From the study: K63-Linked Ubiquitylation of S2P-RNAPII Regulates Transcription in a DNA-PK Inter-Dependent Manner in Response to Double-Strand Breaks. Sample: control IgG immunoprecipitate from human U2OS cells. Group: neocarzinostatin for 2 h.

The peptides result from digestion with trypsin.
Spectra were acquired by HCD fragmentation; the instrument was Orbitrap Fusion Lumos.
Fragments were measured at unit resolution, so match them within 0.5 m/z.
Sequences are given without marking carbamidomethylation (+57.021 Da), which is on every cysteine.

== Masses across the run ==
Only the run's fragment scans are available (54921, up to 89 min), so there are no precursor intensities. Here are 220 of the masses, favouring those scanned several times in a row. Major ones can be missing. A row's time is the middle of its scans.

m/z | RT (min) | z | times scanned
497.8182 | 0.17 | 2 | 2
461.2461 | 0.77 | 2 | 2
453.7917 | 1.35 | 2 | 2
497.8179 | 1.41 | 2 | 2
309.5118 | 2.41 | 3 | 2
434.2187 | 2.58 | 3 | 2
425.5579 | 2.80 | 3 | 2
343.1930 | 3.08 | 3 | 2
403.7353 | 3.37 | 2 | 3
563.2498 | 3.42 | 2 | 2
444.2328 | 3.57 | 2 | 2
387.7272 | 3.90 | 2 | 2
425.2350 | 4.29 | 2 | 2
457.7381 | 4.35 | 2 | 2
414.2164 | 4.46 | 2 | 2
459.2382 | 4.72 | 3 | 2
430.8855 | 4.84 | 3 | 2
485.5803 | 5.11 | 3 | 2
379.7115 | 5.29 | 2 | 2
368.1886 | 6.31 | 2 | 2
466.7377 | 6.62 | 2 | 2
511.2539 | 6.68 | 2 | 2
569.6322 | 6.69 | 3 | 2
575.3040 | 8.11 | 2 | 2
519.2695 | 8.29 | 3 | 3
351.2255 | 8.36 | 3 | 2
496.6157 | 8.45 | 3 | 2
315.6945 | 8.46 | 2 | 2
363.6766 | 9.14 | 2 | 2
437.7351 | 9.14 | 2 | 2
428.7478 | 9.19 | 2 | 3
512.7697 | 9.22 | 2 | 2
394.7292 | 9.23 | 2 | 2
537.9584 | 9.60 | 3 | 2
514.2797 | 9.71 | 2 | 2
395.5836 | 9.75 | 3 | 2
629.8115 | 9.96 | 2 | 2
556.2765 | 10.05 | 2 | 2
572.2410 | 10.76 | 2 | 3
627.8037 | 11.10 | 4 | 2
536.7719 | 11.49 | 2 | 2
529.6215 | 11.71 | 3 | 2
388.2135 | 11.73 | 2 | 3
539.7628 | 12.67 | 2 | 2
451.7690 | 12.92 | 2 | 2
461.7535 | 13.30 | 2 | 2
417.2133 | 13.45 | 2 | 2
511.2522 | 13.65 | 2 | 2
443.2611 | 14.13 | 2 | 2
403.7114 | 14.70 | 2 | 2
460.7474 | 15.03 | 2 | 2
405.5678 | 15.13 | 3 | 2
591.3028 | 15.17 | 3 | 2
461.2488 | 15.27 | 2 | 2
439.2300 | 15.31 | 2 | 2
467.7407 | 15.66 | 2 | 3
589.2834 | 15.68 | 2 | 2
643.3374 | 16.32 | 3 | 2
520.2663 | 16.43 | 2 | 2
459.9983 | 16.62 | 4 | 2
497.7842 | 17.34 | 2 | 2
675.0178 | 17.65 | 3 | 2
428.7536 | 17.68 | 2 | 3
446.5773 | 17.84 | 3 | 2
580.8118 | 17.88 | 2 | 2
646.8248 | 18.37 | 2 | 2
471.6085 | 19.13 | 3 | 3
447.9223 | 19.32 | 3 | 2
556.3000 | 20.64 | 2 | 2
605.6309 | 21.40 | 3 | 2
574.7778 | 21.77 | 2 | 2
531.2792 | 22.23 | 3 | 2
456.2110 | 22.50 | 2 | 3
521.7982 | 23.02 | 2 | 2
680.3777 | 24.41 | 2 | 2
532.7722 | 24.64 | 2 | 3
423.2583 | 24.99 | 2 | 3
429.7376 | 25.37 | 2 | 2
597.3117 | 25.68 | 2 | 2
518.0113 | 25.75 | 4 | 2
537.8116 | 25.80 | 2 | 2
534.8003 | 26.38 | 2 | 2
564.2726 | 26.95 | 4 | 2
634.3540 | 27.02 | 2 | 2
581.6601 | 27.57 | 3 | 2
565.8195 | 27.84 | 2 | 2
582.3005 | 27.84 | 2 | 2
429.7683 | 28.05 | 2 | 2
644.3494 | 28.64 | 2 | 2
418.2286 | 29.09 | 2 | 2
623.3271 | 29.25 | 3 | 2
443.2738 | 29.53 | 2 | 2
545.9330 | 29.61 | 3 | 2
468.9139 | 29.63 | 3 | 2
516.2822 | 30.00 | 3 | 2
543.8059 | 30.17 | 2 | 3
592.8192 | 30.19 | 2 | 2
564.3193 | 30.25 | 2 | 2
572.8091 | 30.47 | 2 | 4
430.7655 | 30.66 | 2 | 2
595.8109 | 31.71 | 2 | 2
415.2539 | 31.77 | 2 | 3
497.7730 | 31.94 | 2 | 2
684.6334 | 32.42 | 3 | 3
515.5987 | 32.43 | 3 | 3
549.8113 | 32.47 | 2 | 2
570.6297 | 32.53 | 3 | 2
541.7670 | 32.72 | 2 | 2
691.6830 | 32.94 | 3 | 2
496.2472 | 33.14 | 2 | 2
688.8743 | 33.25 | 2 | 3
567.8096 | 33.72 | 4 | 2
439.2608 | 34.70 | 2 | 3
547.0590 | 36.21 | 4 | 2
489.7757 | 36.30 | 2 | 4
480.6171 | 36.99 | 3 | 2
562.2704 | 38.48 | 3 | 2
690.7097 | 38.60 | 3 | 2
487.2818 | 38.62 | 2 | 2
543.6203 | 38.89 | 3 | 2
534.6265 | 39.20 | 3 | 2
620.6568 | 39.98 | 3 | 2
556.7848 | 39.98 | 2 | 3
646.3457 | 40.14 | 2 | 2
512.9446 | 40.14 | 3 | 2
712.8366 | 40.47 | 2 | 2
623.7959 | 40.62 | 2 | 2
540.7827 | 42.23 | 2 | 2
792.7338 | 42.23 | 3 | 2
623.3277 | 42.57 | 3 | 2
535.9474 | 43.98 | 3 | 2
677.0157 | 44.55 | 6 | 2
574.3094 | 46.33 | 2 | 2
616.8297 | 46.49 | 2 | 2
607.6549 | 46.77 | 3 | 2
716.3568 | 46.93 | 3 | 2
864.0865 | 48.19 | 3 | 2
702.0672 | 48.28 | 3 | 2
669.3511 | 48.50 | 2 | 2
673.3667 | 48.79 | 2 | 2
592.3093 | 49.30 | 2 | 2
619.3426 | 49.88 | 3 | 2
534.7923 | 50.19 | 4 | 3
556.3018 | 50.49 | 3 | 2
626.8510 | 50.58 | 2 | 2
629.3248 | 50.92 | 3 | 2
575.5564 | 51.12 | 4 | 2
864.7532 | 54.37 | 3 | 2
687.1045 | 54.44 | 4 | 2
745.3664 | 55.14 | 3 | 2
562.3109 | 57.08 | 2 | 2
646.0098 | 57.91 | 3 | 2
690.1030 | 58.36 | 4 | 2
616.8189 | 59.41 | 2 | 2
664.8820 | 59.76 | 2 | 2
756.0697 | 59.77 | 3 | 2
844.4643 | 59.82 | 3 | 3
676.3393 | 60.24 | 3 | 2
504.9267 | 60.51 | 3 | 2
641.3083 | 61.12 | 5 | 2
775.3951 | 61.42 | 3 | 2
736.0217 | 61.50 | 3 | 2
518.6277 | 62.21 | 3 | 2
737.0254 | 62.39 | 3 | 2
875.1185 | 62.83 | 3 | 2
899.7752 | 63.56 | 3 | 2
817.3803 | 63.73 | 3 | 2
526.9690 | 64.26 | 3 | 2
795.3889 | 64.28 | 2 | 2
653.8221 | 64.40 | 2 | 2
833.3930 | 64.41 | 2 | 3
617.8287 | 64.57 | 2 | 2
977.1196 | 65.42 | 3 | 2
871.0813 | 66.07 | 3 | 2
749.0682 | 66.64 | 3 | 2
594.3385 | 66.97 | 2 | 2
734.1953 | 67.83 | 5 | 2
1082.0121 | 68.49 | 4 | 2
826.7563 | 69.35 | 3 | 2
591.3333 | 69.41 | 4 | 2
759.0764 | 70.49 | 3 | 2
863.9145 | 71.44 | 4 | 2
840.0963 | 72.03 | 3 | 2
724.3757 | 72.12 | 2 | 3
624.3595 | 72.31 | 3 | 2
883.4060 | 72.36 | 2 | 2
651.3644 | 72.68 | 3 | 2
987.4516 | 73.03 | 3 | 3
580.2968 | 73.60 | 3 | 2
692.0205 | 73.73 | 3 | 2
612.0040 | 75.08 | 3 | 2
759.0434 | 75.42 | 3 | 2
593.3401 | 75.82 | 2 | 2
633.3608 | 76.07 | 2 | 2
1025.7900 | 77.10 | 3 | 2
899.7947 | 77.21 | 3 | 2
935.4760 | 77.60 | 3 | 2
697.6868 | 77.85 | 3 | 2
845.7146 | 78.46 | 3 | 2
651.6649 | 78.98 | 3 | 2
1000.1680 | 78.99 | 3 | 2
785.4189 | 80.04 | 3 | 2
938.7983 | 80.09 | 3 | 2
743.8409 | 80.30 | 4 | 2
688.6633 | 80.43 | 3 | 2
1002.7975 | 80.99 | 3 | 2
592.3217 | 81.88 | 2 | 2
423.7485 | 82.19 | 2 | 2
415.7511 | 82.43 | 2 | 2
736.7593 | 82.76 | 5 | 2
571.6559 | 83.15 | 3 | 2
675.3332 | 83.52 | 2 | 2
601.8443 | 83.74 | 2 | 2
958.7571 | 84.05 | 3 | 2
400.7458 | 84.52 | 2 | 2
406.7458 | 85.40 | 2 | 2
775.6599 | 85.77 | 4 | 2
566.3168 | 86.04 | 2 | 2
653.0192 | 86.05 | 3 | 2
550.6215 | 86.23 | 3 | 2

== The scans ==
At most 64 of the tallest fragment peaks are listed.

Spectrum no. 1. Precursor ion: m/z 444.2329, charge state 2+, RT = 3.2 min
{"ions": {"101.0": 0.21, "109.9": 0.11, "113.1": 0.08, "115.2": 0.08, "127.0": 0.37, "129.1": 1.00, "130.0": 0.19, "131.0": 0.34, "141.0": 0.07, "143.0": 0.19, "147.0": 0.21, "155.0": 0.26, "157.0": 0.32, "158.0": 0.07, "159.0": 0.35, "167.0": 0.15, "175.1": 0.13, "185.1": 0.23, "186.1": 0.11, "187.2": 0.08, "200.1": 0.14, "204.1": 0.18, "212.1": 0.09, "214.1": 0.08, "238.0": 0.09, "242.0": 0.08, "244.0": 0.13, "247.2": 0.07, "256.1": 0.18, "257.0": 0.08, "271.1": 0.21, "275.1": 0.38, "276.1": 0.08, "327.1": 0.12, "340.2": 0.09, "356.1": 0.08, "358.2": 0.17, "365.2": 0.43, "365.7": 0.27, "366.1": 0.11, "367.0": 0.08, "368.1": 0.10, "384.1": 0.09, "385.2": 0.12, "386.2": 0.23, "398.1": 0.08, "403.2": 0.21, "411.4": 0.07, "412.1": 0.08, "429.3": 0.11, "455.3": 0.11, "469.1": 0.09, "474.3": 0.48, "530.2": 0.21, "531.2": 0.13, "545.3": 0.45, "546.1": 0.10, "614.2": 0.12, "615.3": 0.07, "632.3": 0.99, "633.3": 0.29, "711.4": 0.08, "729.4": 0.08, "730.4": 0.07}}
Leading candidate: TGPSAAQAGK, probability 99%
From: Treacle protein (TCOF1, Q13428)
Identified fragments:
| m/z | ion |
|---|---|
| 129.1 | y1-H2O |
| 632.3 | y7 |
| 474.3 | y5 |
| 545.3 | y6 |
| 365.2 | y8^2 |
| 275.1 | y3 |
| 159.0 | b2 |
| 131.0 | a2 |
| 633.3 | y7 iso1 |
| 147.0 | y1 |
| 403.2 | y4 |
| 204.1 | y2 |
| 256.1 | b3 |
| 546.1 | y6 iso1 |
| 711.4 | y8-H2O |
| 729.4 | y8 |
| 356.1 | y8-H2O^2 |
| 141.0 | b2-H2O |

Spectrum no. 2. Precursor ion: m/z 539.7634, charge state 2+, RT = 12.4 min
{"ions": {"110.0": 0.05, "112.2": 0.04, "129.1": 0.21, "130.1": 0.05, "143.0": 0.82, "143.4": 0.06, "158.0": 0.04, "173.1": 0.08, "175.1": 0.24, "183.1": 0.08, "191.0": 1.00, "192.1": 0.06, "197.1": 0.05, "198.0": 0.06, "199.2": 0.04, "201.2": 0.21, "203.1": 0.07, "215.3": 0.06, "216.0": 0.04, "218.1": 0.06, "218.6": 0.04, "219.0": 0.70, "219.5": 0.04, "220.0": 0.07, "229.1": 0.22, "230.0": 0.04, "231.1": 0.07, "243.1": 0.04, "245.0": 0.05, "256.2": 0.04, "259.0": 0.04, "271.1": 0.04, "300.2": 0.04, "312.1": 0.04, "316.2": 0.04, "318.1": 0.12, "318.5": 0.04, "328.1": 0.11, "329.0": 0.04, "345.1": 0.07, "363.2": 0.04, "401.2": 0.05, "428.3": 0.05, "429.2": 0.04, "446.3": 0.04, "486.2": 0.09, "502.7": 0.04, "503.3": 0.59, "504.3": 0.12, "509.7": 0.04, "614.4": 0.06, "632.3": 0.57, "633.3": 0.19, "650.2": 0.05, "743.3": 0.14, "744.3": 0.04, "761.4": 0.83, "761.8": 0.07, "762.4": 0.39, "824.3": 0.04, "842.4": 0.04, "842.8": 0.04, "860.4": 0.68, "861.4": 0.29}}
Leading candidate: SMVEEGTGLR, probability 99%
From: Plectin (PLEC, Q15149)
Identified fragments:
| m/z | ion |
|---|---|
| 191.0 | a2 |
| 761.4 | y7 |
| 219.0 | b2 |
| 860.4 | y8 |
| 503.3 | y5 |
| 632.3 | y6 |
| 861.4 | y8 iso1 |
| 175.1 | y1 |
| 201.2 | b2-H2O |
| 743.3 | y7-H2O |
| 318.1 | b3 |
| 504.3 | y5 iso1 |
| 328.1 | y3-NH3 |
| 486.2 | y5-NH3 |
| 345.1 | y3 |
| 614.4 | y6-H2O |
| 428.3 | y4-H2O |
| 446.3 | y4 |
| 300.2 | b3-H2O |
| 842.4 | y8-H2O |

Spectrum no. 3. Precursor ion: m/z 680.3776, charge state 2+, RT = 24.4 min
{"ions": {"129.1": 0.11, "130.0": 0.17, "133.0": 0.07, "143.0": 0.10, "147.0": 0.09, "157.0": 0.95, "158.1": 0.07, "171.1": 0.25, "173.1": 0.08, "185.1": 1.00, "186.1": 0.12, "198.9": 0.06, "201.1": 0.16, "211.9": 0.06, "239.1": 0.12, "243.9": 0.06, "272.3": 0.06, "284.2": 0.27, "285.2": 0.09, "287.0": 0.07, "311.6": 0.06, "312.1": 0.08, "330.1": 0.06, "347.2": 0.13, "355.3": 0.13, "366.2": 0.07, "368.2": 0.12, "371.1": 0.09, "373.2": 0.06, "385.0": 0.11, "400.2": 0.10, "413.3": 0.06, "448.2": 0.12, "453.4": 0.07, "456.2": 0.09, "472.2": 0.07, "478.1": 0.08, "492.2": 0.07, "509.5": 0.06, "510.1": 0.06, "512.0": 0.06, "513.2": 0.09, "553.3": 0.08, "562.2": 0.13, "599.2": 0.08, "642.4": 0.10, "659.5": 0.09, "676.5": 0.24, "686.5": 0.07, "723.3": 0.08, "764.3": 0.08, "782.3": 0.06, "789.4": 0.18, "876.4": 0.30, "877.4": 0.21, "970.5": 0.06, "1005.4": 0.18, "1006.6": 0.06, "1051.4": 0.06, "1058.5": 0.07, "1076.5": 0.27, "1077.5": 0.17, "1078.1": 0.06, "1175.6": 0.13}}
Leading candidate: AIVAESLNNTSIK, probability 99%
From: Replication factor C subunit 1 (RFC1, P35251)
Identified fragments:
| m/z | ion |
|---|---|
| 185.1 | b2 |
| 157.0 | a2 |
| 876.4 | y8 |
| 1076.5 | y10 |
| 284.2 | b3 |
| 676.5 | y6 |
| 877.4 | y8 iso1 |
| 1005.4 | y9 |
| 789.4 | y7 |
| 1077.5 | y10 iso1 |
| 130.0 | y1-NH3 |
| 347.2 | y3 |
| 562.2 | y5 |
| 1175.6 | y11 |
| 355.3 | b4 |
| 448.2 | y4 |
| 129.1 | y1-H2O |
| 147.0 | y1 |
| 456.2 | a5 |
| 553.3 | b6-H2O |
| 1058.5 | y10-H2O |
| 1006.6 | y9 iso1 |

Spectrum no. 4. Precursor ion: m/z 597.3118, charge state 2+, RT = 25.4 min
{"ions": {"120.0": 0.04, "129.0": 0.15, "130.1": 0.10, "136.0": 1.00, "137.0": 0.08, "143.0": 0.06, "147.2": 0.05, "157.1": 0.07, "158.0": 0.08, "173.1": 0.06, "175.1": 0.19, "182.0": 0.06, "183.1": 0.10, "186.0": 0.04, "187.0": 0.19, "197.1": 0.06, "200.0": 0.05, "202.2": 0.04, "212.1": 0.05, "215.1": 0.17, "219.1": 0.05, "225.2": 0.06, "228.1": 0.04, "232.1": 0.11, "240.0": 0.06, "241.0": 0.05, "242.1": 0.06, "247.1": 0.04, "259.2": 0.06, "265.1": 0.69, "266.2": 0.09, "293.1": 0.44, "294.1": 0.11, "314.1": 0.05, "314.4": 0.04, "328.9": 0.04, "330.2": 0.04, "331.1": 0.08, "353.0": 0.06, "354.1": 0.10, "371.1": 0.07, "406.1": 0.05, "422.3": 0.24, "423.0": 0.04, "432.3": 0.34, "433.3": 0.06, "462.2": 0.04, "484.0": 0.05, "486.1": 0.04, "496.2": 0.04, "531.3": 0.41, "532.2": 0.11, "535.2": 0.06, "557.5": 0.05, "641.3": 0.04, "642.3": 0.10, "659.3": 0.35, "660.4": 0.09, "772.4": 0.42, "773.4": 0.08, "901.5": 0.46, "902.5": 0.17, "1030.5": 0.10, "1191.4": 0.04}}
Leading candidate: YEELQVTVGR, probability 99%
From: Keratin, type II cytoskeletal 2 epidermal (KRT2, P35908) (or a close relative), a common contaminant
Identified fragments:
| m/z | ion |
|---|---|
| 265.1 | a2 |
| 901.5 | y8 |
| 293.1 | b2 |
| 772.4 | y7 |
| 531.3 | y5 |
| 659.3 | y6 |
| 432.3 | y4 |
| 422.3 | b3 |
| 175.1 | y1 |
| 902.5 | y8 iso1 |
| 215.1 | y2-NH3 |
| 232.1 | y2 |
| 532.2 | y5 iso1 |
| 1030.5 | y9 |
| 642.3 | y6-NH3 |
| 660.4 | y6 iso1 |
| 773.4 | y7 iso1 |
| 331.1 | y3 |
| 157.1 | y1-H2O |
| 433.3 | y4 iso1 |
| 535.2 | b4 |
| 314.1 | y3-NH3 |
| 641.3 | y6-H2O |
| 330.2 | y6^2 |

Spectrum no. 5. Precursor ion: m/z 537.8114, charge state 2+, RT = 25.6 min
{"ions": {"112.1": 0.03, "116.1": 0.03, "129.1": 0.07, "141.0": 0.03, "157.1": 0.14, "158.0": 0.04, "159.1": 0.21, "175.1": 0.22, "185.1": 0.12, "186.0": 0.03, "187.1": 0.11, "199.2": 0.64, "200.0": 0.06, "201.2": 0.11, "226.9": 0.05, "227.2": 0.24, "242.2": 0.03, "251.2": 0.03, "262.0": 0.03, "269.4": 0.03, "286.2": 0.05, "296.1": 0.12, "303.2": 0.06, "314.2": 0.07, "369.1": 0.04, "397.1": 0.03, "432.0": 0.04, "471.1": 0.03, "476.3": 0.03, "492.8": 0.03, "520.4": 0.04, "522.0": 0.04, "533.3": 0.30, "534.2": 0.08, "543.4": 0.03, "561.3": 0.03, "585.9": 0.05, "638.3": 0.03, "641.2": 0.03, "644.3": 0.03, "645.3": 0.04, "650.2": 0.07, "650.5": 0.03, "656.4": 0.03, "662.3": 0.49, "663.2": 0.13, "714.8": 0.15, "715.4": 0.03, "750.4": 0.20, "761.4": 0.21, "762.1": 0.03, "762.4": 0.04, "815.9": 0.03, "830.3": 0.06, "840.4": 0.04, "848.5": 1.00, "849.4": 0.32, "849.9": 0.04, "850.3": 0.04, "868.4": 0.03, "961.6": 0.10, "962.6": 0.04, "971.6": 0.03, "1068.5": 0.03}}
Leading candidate: LLSVEGSTLR, probability 99%
From: Unconventional myosin-Ic (MYO1C, O00159)
Identified fragments:
| m/z | ion |
|---|---|
| 848.5 | y8 |
| 199.2 | a2 |
| 662.3 | y6 |
| 849.4 | y8 iso1 |
| 533.3 | y5 |
| 227.2 | b2 |
| 175.1 | y1 |
| 761.4 | y7 |
| 157.1 | y1-H2O |
| 663.2 | y6 iso1 |
| 296.1 | b3-H2O |
| 961.6 | y9 |
| 534.2 | y5 iso1 |
| 314.2 | b3 |
| 286.2 | a3 |
| 645.3 | y6-NH3 |
| 962.6 | y9 iso1 |
| 476.3 | y4 |

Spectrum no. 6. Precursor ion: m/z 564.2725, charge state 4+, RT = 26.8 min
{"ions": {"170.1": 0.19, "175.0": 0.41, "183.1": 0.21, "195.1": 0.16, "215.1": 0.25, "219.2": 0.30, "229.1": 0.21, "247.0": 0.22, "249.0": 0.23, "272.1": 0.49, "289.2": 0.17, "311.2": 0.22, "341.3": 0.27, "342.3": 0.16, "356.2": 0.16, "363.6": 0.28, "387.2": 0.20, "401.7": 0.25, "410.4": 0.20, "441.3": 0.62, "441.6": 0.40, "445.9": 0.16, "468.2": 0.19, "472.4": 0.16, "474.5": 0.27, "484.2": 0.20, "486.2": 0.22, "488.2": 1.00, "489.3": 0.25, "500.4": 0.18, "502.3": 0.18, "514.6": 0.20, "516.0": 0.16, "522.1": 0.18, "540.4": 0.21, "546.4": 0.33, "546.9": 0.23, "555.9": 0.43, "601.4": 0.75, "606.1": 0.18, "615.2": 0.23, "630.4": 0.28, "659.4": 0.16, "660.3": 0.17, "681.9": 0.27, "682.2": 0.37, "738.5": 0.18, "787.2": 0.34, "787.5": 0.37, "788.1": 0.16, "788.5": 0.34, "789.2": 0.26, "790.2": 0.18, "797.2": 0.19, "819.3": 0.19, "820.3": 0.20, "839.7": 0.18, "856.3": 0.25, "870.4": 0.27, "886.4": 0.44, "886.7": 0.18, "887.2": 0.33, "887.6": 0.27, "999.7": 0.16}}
Leading candidate: KVELFHYQDGAFHTEYNR, probability 90%
From: Protein disulfide-isomerase A5 (PDIA5, Q14554)
Identified fragments:
| m/z | ion |
|---|---|
| 175.0 | y1 |
| 682.2 | y5 |
| 787.2 | b13^2 |
| 546.4 | y13^3 |
| 819.3 | y6 or y13^2 |
| 289.2 | y2 |

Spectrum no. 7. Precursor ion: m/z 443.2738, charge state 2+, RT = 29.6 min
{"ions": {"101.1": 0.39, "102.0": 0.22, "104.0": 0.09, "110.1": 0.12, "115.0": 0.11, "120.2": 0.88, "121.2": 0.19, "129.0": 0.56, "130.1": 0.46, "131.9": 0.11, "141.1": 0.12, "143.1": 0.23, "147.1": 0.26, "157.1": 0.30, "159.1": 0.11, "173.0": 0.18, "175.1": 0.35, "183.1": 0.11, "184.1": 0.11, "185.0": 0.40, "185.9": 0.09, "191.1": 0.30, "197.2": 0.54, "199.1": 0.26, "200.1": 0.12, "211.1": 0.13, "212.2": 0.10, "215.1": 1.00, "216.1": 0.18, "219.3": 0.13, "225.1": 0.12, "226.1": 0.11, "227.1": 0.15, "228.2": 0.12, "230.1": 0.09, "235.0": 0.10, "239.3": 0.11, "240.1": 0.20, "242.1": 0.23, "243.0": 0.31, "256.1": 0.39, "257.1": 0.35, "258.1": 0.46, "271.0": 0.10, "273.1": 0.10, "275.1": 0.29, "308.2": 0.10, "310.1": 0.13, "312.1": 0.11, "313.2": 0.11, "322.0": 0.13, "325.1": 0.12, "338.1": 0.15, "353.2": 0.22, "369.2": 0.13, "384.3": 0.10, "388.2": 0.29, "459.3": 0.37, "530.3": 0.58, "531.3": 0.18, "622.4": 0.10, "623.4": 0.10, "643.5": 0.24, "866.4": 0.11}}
Leading candidate: ELLAALQK, probability 99%
From: Calcium homeostasis endoplasmic reticulum protein (CHERP, Q8IWX8)
Identified fragments:
| m/z | ion |
|---|---|
| 215.1 | a2 |
| 530.3 | y5 |
| 129.0 | y1-H2O |
| 258.1 | y2-NH3 |
| 459.3 | y4 |
| 243.0 | b2 |
| 388.2 | y3 |
| 275.1 | y2 |
| 147.1 | y1 |
| 643.5 | y6 |
| 531.3 | y5 iso1 |
| 338.1 | b3-H2O |
| 225.1 | b2-H2O |

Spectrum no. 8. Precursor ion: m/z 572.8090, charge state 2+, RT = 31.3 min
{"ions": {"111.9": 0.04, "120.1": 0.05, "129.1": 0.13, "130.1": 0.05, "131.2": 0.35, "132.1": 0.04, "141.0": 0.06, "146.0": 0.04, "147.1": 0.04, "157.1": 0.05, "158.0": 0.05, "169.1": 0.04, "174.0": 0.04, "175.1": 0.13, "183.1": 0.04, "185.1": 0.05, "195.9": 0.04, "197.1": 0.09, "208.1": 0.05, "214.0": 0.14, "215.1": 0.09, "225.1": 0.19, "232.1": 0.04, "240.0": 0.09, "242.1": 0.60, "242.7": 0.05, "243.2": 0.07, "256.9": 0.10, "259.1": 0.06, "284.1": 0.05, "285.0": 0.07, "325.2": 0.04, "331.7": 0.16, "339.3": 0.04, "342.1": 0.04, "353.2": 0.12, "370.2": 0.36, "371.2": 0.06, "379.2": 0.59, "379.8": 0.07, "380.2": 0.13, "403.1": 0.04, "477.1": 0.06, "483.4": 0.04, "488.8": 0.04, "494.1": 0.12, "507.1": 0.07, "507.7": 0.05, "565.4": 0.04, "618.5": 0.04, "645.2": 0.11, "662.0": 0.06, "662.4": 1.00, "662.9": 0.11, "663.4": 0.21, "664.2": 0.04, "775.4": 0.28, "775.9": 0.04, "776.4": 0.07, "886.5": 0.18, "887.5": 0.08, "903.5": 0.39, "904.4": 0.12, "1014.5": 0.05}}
Leading candidate: LQQLPADFGR, probability 99%
From: Leucine-rich repeat-containing protein 59 (LRRC59, Q96AG4)
Identified fragments:
| m/z | ion |
|---|---|
| 662.4 | y6 |
| 242.1 | b2 |
| 379.2 | y3 |
| 903.5 | y8 |
| 370.2 | b3 |
| 775.4 | y7 |
| 225.1 | b2-NH3 |
| 886.5 | y8-NH3 |
| 331.7 | y6^2 |
| 214.0 | a2 or y2-H2O |
| 175.1 | y1 |
| 353.2 | b3-NH3 |
| 494.1 | y4 |
| 904.4 | y8 iso1 |
| 645.2 | y6-NH3 |
| 887.5 | y8-NH3 iso1 |
| 477.1 | y4-NH3 |
| 371.2 | b3 iso1 |
| 1014.5 | y9-NH3 |
| 158.0 | y1-NH3 |
| 120.1 | imm F |
| 157.1 | y1-H2O |
| 565.4 | y5 |
| 342.1 | a3 |
| 232.1 | y2 |

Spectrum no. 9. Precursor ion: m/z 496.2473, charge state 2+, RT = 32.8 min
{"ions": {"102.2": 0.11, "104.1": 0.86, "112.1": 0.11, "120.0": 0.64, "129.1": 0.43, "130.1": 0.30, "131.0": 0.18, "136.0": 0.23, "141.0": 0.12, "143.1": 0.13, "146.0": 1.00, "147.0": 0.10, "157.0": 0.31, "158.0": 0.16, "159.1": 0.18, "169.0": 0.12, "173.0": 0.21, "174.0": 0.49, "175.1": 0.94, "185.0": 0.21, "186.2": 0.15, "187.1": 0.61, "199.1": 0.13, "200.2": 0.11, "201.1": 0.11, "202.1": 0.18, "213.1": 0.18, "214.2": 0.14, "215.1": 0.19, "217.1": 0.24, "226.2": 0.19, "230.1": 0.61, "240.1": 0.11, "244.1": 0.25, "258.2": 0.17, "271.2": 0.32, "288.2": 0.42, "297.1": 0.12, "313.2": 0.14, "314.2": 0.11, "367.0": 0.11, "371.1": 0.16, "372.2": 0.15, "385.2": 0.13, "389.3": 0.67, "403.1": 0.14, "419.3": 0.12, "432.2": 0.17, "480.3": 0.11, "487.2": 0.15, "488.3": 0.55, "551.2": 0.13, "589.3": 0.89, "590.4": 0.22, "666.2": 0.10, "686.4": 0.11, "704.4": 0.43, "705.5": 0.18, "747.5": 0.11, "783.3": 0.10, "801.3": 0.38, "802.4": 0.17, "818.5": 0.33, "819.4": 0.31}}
Leading candidate: [Acetyl]-MNDTVTIR, probability 99%
From: Small ribosomal subunit protein eS24 (RPS24, P62847)
Identified fragments:
| m/z | ion |
|---|---|
| 146.0 | a1 |
| 175.1 | y1 |
| 589.3 | y5 |
| 104.1 | imm M |
| 389.3 | y3 |
| 488.3 | y4 |
| 174.0 | b1 |
| 704.4 | y6 |
| 288.2 | b2 or y2 |
| 818.5 | y7 |
| 590.4 | y5 iso1 |
| 705.5 | y6 iso1 |
| 403.1 | b3 |

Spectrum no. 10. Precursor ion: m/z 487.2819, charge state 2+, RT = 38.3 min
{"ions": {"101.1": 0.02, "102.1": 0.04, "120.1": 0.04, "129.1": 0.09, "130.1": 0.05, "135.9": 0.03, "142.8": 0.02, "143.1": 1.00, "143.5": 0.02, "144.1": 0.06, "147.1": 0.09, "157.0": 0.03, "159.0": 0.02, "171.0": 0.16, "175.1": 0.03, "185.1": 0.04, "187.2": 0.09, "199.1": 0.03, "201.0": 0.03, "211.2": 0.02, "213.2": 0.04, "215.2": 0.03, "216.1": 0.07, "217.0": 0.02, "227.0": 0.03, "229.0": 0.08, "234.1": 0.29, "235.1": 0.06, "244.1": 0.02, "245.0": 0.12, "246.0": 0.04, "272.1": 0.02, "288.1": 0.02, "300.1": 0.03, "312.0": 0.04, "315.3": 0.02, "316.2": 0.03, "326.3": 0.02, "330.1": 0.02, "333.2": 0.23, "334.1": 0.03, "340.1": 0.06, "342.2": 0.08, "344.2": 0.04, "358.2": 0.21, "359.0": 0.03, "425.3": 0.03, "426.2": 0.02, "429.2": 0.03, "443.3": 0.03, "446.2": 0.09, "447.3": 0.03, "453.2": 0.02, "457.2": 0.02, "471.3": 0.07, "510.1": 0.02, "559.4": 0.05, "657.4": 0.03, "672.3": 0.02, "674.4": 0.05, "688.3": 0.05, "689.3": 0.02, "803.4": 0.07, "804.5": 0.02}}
Leading candidate: GIEDIIVSK, probability 99%
From: Crooked neck-like protein 1 (CRNKL1, Q9BZJ0)
Identified fragments:
| m/z | ion |
|---|---|
| 143.1 | a2 |
| 234.1 | y2 |
| 333.2 | y3 |
| 171.0 | b2 |
| 129.1 | y1-H2O |
| 147.1 | y1 |
| 446.2 | y4 |
| 803.4 | y7 |
| 216.1 | y2-H2O |
| 559.4 | y5 |
| 674.4 | y6 |
| 657.4 | y6-NH3 |
| 300.1 | b3 |
| 316.2 | y3-NH3 |
| 429.2 | y4-NH3 |
| 447.3 | y4 iso1 |
| 272.1 | a3 |
| 804.5 | y7 iso1 |

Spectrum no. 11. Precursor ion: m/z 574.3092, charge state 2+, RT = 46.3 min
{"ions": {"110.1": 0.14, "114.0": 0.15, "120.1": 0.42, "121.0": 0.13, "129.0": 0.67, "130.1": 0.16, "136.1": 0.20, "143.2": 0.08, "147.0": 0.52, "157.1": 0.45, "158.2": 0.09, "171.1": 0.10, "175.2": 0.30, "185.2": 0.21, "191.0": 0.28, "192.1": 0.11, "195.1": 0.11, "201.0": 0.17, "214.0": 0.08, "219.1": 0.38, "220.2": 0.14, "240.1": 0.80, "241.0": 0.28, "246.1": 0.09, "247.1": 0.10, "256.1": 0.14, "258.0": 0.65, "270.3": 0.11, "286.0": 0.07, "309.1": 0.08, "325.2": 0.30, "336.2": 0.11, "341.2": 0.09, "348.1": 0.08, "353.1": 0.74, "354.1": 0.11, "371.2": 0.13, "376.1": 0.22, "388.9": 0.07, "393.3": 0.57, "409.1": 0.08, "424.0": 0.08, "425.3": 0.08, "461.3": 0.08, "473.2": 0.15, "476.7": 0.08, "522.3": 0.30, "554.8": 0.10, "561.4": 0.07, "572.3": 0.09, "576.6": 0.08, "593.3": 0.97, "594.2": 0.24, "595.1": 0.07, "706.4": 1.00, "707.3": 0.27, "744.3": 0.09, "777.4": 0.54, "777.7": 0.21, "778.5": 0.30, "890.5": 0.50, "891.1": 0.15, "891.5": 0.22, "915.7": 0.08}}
Leading candidate: EQLAIAEFAR, probability 99%
From: T-complex protein 1 subunit alpha (TCP1, P17987)
Identified fragments:
| m/z | ion |
|---|---|
| 706.4 | y6 |
| 593.3 | y5 |
| 240.1 | b2-H2O |
| 353.1 | b3-H2O |
| 258.0 | b2 |
| 393.3 | y3 |
| 777.4 | y7 |
| 890.5 | y8 |
| 157.1 | y1-H2O |
| 120.1 | imm F |
| 175.2 | y1 |
| 522.3 | y4 |
| 707.3 | y6 iso1 |
| 594.2 | y5 iso1 |
| 376.1 | y3-NH3 |
| 371.2 | b3 |
| 246.1 | y2 |
| 425.3 | b4-NH3 |

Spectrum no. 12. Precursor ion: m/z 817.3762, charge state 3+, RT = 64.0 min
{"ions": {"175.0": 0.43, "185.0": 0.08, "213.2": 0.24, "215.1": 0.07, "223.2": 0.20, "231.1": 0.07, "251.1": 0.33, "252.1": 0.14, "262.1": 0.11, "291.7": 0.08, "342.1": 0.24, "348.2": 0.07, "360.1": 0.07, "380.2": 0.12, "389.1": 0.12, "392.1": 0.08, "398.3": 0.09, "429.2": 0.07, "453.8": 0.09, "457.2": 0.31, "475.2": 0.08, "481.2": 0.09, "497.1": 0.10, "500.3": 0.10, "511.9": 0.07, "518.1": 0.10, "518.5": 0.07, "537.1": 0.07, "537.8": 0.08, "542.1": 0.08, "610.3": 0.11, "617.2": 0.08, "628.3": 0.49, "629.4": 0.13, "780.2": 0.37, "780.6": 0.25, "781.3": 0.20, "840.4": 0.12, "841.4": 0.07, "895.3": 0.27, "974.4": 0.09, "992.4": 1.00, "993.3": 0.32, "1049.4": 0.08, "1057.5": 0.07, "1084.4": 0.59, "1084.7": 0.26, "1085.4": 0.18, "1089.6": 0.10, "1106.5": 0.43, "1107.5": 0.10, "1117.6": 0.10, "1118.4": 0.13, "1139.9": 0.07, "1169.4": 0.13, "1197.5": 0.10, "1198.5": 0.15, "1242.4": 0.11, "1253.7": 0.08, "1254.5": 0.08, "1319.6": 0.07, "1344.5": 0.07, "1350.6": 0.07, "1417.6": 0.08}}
Leading candidate: HIFTEPDEDLFNPDYVEVDR, probability 99%
From: Chromodomain-helicase-DNA-binding protein 6 (CHD6, Q8TD26)
Identified fragments:
| m/z | ion |
|---|---|
| 992.4 | y8 |
| 1084.4 | b9 |
| 628.3 | b5 |
| 1106.5 | y9 |
| 175.0 | y1 |
| 780.2 | y6 |
| 251.1 | b2 |
| 993.3 | y8 iso1 |
| 895.3 | y7 |
| 629.4 | b5 iso1 |
| 389.1 | y3 |
| 380.2 | b3-H2O |
| 840.4 | b7 |
| 610.3 | b5-H2O |
| 1107.5 | y9 iso1 |
| 1197.5 | b10 |
| 1089.6 | y9-NH3 |
| 518.1 | y4 |
| 481.2 | b4-H2O |
| 398.3 | b3 |
| 974.4 | y8-H2O |
| 617.2 | y5 |
| 1253.7 | y10 |
| 841.4 | b7 iso1 |
| 1344.5 | b11 |

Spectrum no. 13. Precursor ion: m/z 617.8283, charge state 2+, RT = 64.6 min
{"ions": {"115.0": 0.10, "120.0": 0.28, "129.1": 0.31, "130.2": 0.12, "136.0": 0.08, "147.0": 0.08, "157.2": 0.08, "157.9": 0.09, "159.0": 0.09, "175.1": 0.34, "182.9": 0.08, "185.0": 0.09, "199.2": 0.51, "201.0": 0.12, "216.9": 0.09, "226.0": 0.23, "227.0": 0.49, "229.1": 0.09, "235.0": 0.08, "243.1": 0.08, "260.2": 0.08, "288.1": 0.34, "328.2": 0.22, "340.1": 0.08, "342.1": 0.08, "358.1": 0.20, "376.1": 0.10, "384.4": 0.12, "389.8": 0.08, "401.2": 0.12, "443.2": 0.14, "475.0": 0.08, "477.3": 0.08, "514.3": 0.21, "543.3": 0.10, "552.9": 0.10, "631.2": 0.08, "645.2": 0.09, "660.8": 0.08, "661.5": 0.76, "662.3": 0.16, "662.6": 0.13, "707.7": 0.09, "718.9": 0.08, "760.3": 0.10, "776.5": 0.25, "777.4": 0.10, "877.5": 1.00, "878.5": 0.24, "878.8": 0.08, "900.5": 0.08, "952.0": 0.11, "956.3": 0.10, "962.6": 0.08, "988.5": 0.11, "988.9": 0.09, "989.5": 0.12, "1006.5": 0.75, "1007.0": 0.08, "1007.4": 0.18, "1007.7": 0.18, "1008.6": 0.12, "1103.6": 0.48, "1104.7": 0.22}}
Leading candidate: MPETDFLIIR, probability 99%
From: Transcription initiation factor TFIID subunit 1 (TAF1, P21675) (or a close relative)
Identified fragments:
| m/z | ion |
|---|---|
| 877.5 | y7 |
| 661.5 | y5 |
| 1006.5 | y8 |
| 1103.6 | y9 |
| 175.1 | y1 |
| 288.1 | y2 |
| 120.0 | imm F |
| 776.5 | y6 |
| 878.5 | y7 iso1 |
| 1104.7 | y9 iso1 |
| 514.3 | y4 |
| 358.1 | b3 |
| 201.0 | a2 |
| 401.2 | y3 |
| 989.5 | y8-NH3 |
| 988.5 | y8-H2O |
| 777.4 | y6 iso1 |
| 229.1 | b2 |
| 340.1 | b3-H2O |

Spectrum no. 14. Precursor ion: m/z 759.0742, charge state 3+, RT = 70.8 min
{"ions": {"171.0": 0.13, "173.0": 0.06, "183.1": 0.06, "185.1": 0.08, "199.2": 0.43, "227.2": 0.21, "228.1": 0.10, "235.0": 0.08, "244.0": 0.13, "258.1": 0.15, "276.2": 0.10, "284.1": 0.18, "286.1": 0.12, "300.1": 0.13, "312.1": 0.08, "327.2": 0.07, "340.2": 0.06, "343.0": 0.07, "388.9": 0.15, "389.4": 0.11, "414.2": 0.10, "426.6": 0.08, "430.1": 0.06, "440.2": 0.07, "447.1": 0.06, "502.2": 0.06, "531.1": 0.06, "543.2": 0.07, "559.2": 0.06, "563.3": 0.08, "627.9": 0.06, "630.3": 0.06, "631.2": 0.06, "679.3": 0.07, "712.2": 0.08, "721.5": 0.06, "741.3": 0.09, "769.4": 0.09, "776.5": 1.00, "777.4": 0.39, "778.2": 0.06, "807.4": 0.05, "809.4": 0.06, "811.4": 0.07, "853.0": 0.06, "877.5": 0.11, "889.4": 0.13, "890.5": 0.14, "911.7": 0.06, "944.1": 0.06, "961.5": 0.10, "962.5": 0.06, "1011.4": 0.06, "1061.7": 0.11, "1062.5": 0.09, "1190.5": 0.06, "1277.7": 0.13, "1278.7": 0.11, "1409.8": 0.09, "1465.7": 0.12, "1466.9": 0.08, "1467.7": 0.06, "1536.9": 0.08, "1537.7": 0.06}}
Leading candidate: IIGLDQVAGMSETALPGAFKTR, probability 99%
From: Myosin-9 (MYH9, P35579)
Identified fragments:
| m/z | ion |
|---|---|
| 776.5 | y7 |
| 199.2 | a2 |
| 777.4 | y7 iso1 |
| 227.2 | b2 |
| 284.1 | b3 |
| 388.9 | y7^2 |
| 258.1 | y2-H2O |
| 1277.7 | y12 |
| 889.4 | y8 |
| 1465.7 | y14 |
| 1278.7 | y12 iso1 |
| 1061.7 | y10 |
| 276.2 | y2 |
| 1466.9 | y14 iso1 |
| 1536.9 | y15 |
| 679.3 | y6 |
| 809.4 | y16-H2O^2 |
| 1190.5 | y11 |
| 630.3 | y12-H2O^2 |
| 340.2 | y6^2 |

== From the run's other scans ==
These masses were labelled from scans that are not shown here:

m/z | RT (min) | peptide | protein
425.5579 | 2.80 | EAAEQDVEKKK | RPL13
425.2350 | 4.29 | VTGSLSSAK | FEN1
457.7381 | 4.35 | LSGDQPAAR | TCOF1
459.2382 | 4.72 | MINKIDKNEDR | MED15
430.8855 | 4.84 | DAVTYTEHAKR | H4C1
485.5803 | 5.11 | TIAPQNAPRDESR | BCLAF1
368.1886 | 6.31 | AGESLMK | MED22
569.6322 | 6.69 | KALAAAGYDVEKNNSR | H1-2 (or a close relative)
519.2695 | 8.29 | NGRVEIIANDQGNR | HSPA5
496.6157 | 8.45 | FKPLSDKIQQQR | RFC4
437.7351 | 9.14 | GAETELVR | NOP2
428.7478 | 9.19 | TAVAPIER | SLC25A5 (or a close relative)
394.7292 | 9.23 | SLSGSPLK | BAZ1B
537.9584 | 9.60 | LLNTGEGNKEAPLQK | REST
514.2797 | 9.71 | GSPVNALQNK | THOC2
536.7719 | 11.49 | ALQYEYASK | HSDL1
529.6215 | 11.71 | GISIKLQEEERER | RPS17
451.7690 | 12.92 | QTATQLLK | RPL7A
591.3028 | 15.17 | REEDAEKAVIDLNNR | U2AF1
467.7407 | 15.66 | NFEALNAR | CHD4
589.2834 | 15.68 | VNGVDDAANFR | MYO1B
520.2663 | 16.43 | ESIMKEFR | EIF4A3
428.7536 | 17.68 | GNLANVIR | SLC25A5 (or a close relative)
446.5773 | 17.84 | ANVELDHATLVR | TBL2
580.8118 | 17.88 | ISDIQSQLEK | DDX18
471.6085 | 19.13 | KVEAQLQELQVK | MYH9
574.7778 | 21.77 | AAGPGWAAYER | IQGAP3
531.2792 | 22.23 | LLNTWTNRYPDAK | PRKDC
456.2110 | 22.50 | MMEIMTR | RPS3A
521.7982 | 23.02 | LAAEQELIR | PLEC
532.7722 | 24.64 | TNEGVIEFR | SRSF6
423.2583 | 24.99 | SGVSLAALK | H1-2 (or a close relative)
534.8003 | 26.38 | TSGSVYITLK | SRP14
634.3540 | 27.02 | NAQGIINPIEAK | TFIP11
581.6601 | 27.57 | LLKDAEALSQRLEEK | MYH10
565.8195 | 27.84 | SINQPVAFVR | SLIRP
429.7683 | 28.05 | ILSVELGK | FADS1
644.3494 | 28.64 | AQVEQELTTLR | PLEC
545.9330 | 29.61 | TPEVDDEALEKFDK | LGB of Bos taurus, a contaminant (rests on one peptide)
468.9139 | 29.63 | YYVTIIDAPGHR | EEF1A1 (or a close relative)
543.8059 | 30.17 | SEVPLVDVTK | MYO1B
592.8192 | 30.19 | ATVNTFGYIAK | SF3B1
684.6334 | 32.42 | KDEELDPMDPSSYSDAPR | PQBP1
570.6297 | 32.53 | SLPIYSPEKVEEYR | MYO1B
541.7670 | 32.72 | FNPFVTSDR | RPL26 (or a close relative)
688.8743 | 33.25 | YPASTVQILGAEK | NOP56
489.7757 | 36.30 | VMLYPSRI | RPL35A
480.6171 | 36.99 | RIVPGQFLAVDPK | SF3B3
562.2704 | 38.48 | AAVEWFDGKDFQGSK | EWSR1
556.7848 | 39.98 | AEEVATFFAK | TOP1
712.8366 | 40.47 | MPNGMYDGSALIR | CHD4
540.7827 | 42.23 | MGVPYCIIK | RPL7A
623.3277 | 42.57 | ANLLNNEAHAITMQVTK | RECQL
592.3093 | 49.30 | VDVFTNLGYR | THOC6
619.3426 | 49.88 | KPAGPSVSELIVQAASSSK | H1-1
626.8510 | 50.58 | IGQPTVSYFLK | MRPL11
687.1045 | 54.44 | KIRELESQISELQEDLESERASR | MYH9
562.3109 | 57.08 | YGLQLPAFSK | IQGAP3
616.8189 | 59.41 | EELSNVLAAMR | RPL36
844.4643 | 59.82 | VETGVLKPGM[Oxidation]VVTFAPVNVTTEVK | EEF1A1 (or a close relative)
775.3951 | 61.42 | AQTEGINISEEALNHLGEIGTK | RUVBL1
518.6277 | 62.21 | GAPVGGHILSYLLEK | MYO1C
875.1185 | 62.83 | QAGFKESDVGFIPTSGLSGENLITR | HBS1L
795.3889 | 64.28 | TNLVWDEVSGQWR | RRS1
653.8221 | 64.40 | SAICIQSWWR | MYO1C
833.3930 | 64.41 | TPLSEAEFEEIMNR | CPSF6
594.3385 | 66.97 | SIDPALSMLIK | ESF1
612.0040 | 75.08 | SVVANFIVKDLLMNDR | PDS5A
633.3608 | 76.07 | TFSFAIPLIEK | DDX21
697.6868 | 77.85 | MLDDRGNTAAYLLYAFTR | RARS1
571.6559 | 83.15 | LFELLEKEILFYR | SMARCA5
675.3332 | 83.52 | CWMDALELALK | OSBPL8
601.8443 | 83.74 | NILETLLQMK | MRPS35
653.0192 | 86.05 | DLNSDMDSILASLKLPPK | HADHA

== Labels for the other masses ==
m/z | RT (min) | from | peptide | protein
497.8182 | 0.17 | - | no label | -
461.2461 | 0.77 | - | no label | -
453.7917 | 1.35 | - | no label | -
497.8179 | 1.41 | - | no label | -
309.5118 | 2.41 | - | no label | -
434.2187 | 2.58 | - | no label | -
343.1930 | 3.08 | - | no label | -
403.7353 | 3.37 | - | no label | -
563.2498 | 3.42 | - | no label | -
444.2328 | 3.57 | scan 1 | TGPSAAQAGK | TCOF1
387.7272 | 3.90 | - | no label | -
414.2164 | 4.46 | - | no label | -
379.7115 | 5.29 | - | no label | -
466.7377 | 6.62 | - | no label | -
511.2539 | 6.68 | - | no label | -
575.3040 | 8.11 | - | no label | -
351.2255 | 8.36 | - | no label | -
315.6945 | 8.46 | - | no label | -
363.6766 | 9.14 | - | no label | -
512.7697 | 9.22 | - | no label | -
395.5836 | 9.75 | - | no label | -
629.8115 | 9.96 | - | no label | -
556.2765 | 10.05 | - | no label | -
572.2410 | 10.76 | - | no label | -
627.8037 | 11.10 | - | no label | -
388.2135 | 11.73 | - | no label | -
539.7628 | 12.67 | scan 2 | SMVEEGTGLR | PLEC
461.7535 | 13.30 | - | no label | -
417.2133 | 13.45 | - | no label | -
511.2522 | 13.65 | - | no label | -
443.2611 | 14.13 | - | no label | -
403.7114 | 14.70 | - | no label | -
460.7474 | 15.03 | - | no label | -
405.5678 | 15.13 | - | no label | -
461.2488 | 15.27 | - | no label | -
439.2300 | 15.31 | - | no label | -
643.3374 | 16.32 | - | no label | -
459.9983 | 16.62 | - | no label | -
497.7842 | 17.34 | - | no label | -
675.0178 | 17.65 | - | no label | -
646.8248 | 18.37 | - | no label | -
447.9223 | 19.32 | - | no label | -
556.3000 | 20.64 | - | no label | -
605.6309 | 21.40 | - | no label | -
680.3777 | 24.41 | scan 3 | AIVAESLNNTSIK | RFC1
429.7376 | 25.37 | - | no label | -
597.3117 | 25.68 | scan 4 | YEELQVTVGR | KRT2 (or a close relative), a contaminant
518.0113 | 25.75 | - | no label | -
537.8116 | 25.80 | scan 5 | LLSVEGSTLR | MYO1C
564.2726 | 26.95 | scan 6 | KVELFHYQDGAFHTEYNR | PDIA5
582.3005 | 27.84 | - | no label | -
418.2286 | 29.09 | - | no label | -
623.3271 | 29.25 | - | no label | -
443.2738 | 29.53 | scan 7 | ELLAALQK | CHERP
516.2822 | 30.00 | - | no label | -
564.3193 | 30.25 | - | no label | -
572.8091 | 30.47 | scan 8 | LQQLPADFGR | LRRC59
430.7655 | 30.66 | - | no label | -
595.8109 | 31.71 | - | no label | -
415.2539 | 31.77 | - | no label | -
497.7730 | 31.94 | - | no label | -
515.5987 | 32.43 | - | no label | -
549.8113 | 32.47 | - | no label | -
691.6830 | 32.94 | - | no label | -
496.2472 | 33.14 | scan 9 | [Acetyl]-MNDTVTIR | RPS24
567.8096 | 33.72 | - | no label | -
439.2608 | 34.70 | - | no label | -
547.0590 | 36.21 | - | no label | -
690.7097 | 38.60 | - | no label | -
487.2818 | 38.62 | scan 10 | GIEDIIVSK | CRNKL1
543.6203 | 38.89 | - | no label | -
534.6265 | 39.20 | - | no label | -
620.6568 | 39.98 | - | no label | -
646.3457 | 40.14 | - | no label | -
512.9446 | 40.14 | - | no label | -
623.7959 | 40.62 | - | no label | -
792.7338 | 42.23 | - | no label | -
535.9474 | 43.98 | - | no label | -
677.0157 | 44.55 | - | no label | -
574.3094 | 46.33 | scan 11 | EQLAIAEFAR | TCP1
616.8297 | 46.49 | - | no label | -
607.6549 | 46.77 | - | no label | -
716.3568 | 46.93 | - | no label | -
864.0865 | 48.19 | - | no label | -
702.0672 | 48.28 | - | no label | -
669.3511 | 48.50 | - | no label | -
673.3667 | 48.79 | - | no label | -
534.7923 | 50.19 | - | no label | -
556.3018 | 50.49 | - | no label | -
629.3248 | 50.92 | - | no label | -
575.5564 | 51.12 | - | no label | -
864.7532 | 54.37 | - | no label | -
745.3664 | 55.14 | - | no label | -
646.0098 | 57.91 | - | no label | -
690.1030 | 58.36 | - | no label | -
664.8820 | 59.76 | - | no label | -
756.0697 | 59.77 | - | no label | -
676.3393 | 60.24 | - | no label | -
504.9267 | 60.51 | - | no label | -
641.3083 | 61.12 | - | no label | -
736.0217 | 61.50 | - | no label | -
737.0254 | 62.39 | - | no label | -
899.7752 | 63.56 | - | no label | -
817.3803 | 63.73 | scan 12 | HIFTEPDEDLFNPDYVEVDR | CHD6
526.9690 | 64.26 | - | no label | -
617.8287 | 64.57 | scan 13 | MPETDFLIIR | TAF1 (or a close relative)
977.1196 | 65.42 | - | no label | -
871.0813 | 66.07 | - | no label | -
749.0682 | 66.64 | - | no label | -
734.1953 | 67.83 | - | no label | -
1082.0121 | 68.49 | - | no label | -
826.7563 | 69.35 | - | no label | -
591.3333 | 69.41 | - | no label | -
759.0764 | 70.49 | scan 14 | IIGLDQVAGMSETALPGAFKTR | MYH9
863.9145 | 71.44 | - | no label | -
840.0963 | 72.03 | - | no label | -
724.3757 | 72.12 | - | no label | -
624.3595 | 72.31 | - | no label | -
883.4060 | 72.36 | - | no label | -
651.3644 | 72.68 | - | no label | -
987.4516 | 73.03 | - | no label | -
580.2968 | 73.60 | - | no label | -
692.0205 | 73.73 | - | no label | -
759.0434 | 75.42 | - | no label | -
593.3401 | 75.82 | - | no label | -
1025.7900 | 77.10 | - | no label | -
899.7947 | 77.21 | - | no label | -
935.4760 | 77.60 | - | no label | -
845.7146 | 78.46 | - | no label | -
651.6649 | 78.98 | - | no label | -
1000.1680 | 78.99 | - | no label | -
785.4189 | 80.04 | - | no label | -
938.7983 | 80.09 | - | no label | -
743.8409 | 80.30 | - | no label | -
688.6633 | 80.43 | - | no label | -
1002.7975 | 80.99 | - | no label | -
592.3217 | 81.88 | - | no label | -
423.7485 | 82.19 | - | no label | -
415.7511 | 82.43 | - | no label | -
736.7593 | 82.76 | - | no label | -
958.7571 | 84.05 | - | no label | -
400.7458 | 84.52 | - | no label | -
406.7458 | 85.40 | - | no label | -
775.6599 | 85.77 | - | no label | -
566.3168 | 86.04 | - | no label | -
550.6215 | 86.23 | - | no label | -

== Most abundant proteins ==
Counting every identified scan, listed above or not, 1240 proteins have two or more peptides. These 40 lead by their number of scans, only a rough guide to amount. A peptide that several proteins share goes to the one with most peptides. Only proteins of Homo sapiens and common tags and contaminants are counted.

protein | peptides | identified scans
Myosin-9 (MYH9, P35579) | 276 | 443
Plectin (PLEC, Q15149) | 114 | 117
Immunoglobulin G-binding protein A (spa, P38507, Staphylococcus aureus), a common contaminant | 49 | 113
Chromodomain-helicase-DNA-binding protein 4 (CHD4, Q14839) | 86 | 102
Neuroblast differentiation-associated protein AHNAK (AHNAK, Q09666) | 89 | 91
Actin, cytoplasmic 1 (ACTB, P60709) | 42 | 91
Treacle protein (TCOF1, Q13428) | 74 | 90
Myosin-10 (MYH10, P35580) | 82 | 82
Microtubule-associated protein 1B (MAP1B, P46821) | 76 | 82
Keratin, type II cytoskeletal 1 (KRT1, P04264), a common contaminant | 54 | 79
DNA topoisomerase 1 (TOP1, P11387) | 52 | 75
DNA-dependent protein kinase catalytic subunit (PRKDC, P78527) | 73 | 73
Eukaryotic translation initiation factor 5B (EIF5B, O60841) | 62 | 68
Histone H1.2 (H1-2, P16403) | 35 | 68
Peptidyl-prolyl cis-trans isomerase B (PPIB, P23284) | 31 | 67
Pre-mRNA-processing-splicing factor 8 (PRPF8, Q6P2Q9) | 61 | 65
Unconventional myosin-Ic (MYO1C, O00159) | 60 | 63
Band 4.1-like protein 3 (EPB41L3, Q9Y2J2) | 54 | 62
Myosin light polypeptide 6 (MYL6, P60660) | 19 | 59
Keratin, type I cytoskeletal 9 (KRT9, P35527), a common contaminant | 41 | 57
Kinectin (KTN1, Q86UP2) | 51 | 53
Small ribosomal subunit protein eS25 (RPS25, P62851) | 27 | 52
U5 small nuclear ribonucleoprotein 200 kDa helicase (SNRNP200, O75643) | 50 | 51
Splicing factor 3B subunit 1 (SF3B1, O75533) | 47 | 50
ATP-binding cassette sub-family F member 1 (ABCF1, Q8NE71) | 45 | 50
Protein SON (SON, P18583) | 44 | 48
Nucleolar protein 56 (NOP56, O00567) | 41 | 47
Keratin, type I cytoskeletal 10 (KRT10, P13645), a common contaminant | 33 | 47
Leucine-rich repeat-containing protein 59 (LRRC59, Q96AG4) | 32 | 45
Histone H4 (H4C1, P62805) | 21 | 45
Splicing factor 3B subunit 2 (SF3B2, Q13435) | 41 | 44
Splicing factor 3B subunit 3 (SF3B3, Q15393) | 40 | 44
Keratin, type II cytoskeletal 2 epidermal (KRT2, P35908), a common contaminant | 39 | 44
H/ACA ribonucleoprotein complex subunit DKC1 (DKC1, O60832) | 38 | 44
116 kDa U5 small nuclear ribonucleoprotein component (EFTUD2, Q15029) | 37 | 40
Elongin-A (ELOA, Q14241) | 37 | 40
Large ribosomal subunit protein eL38 (RPL38, P63173) | 10 | 39
Spectrin beta chain, non-erythrocytic 1 (SPTBN1, Q01082) | 38 | 38
Ankycorbin (RAI14, Q9P0K7) | 37 | 38
Nucleolar RNA helicase 2 (DDX21, Q9NR30) | 35 | 37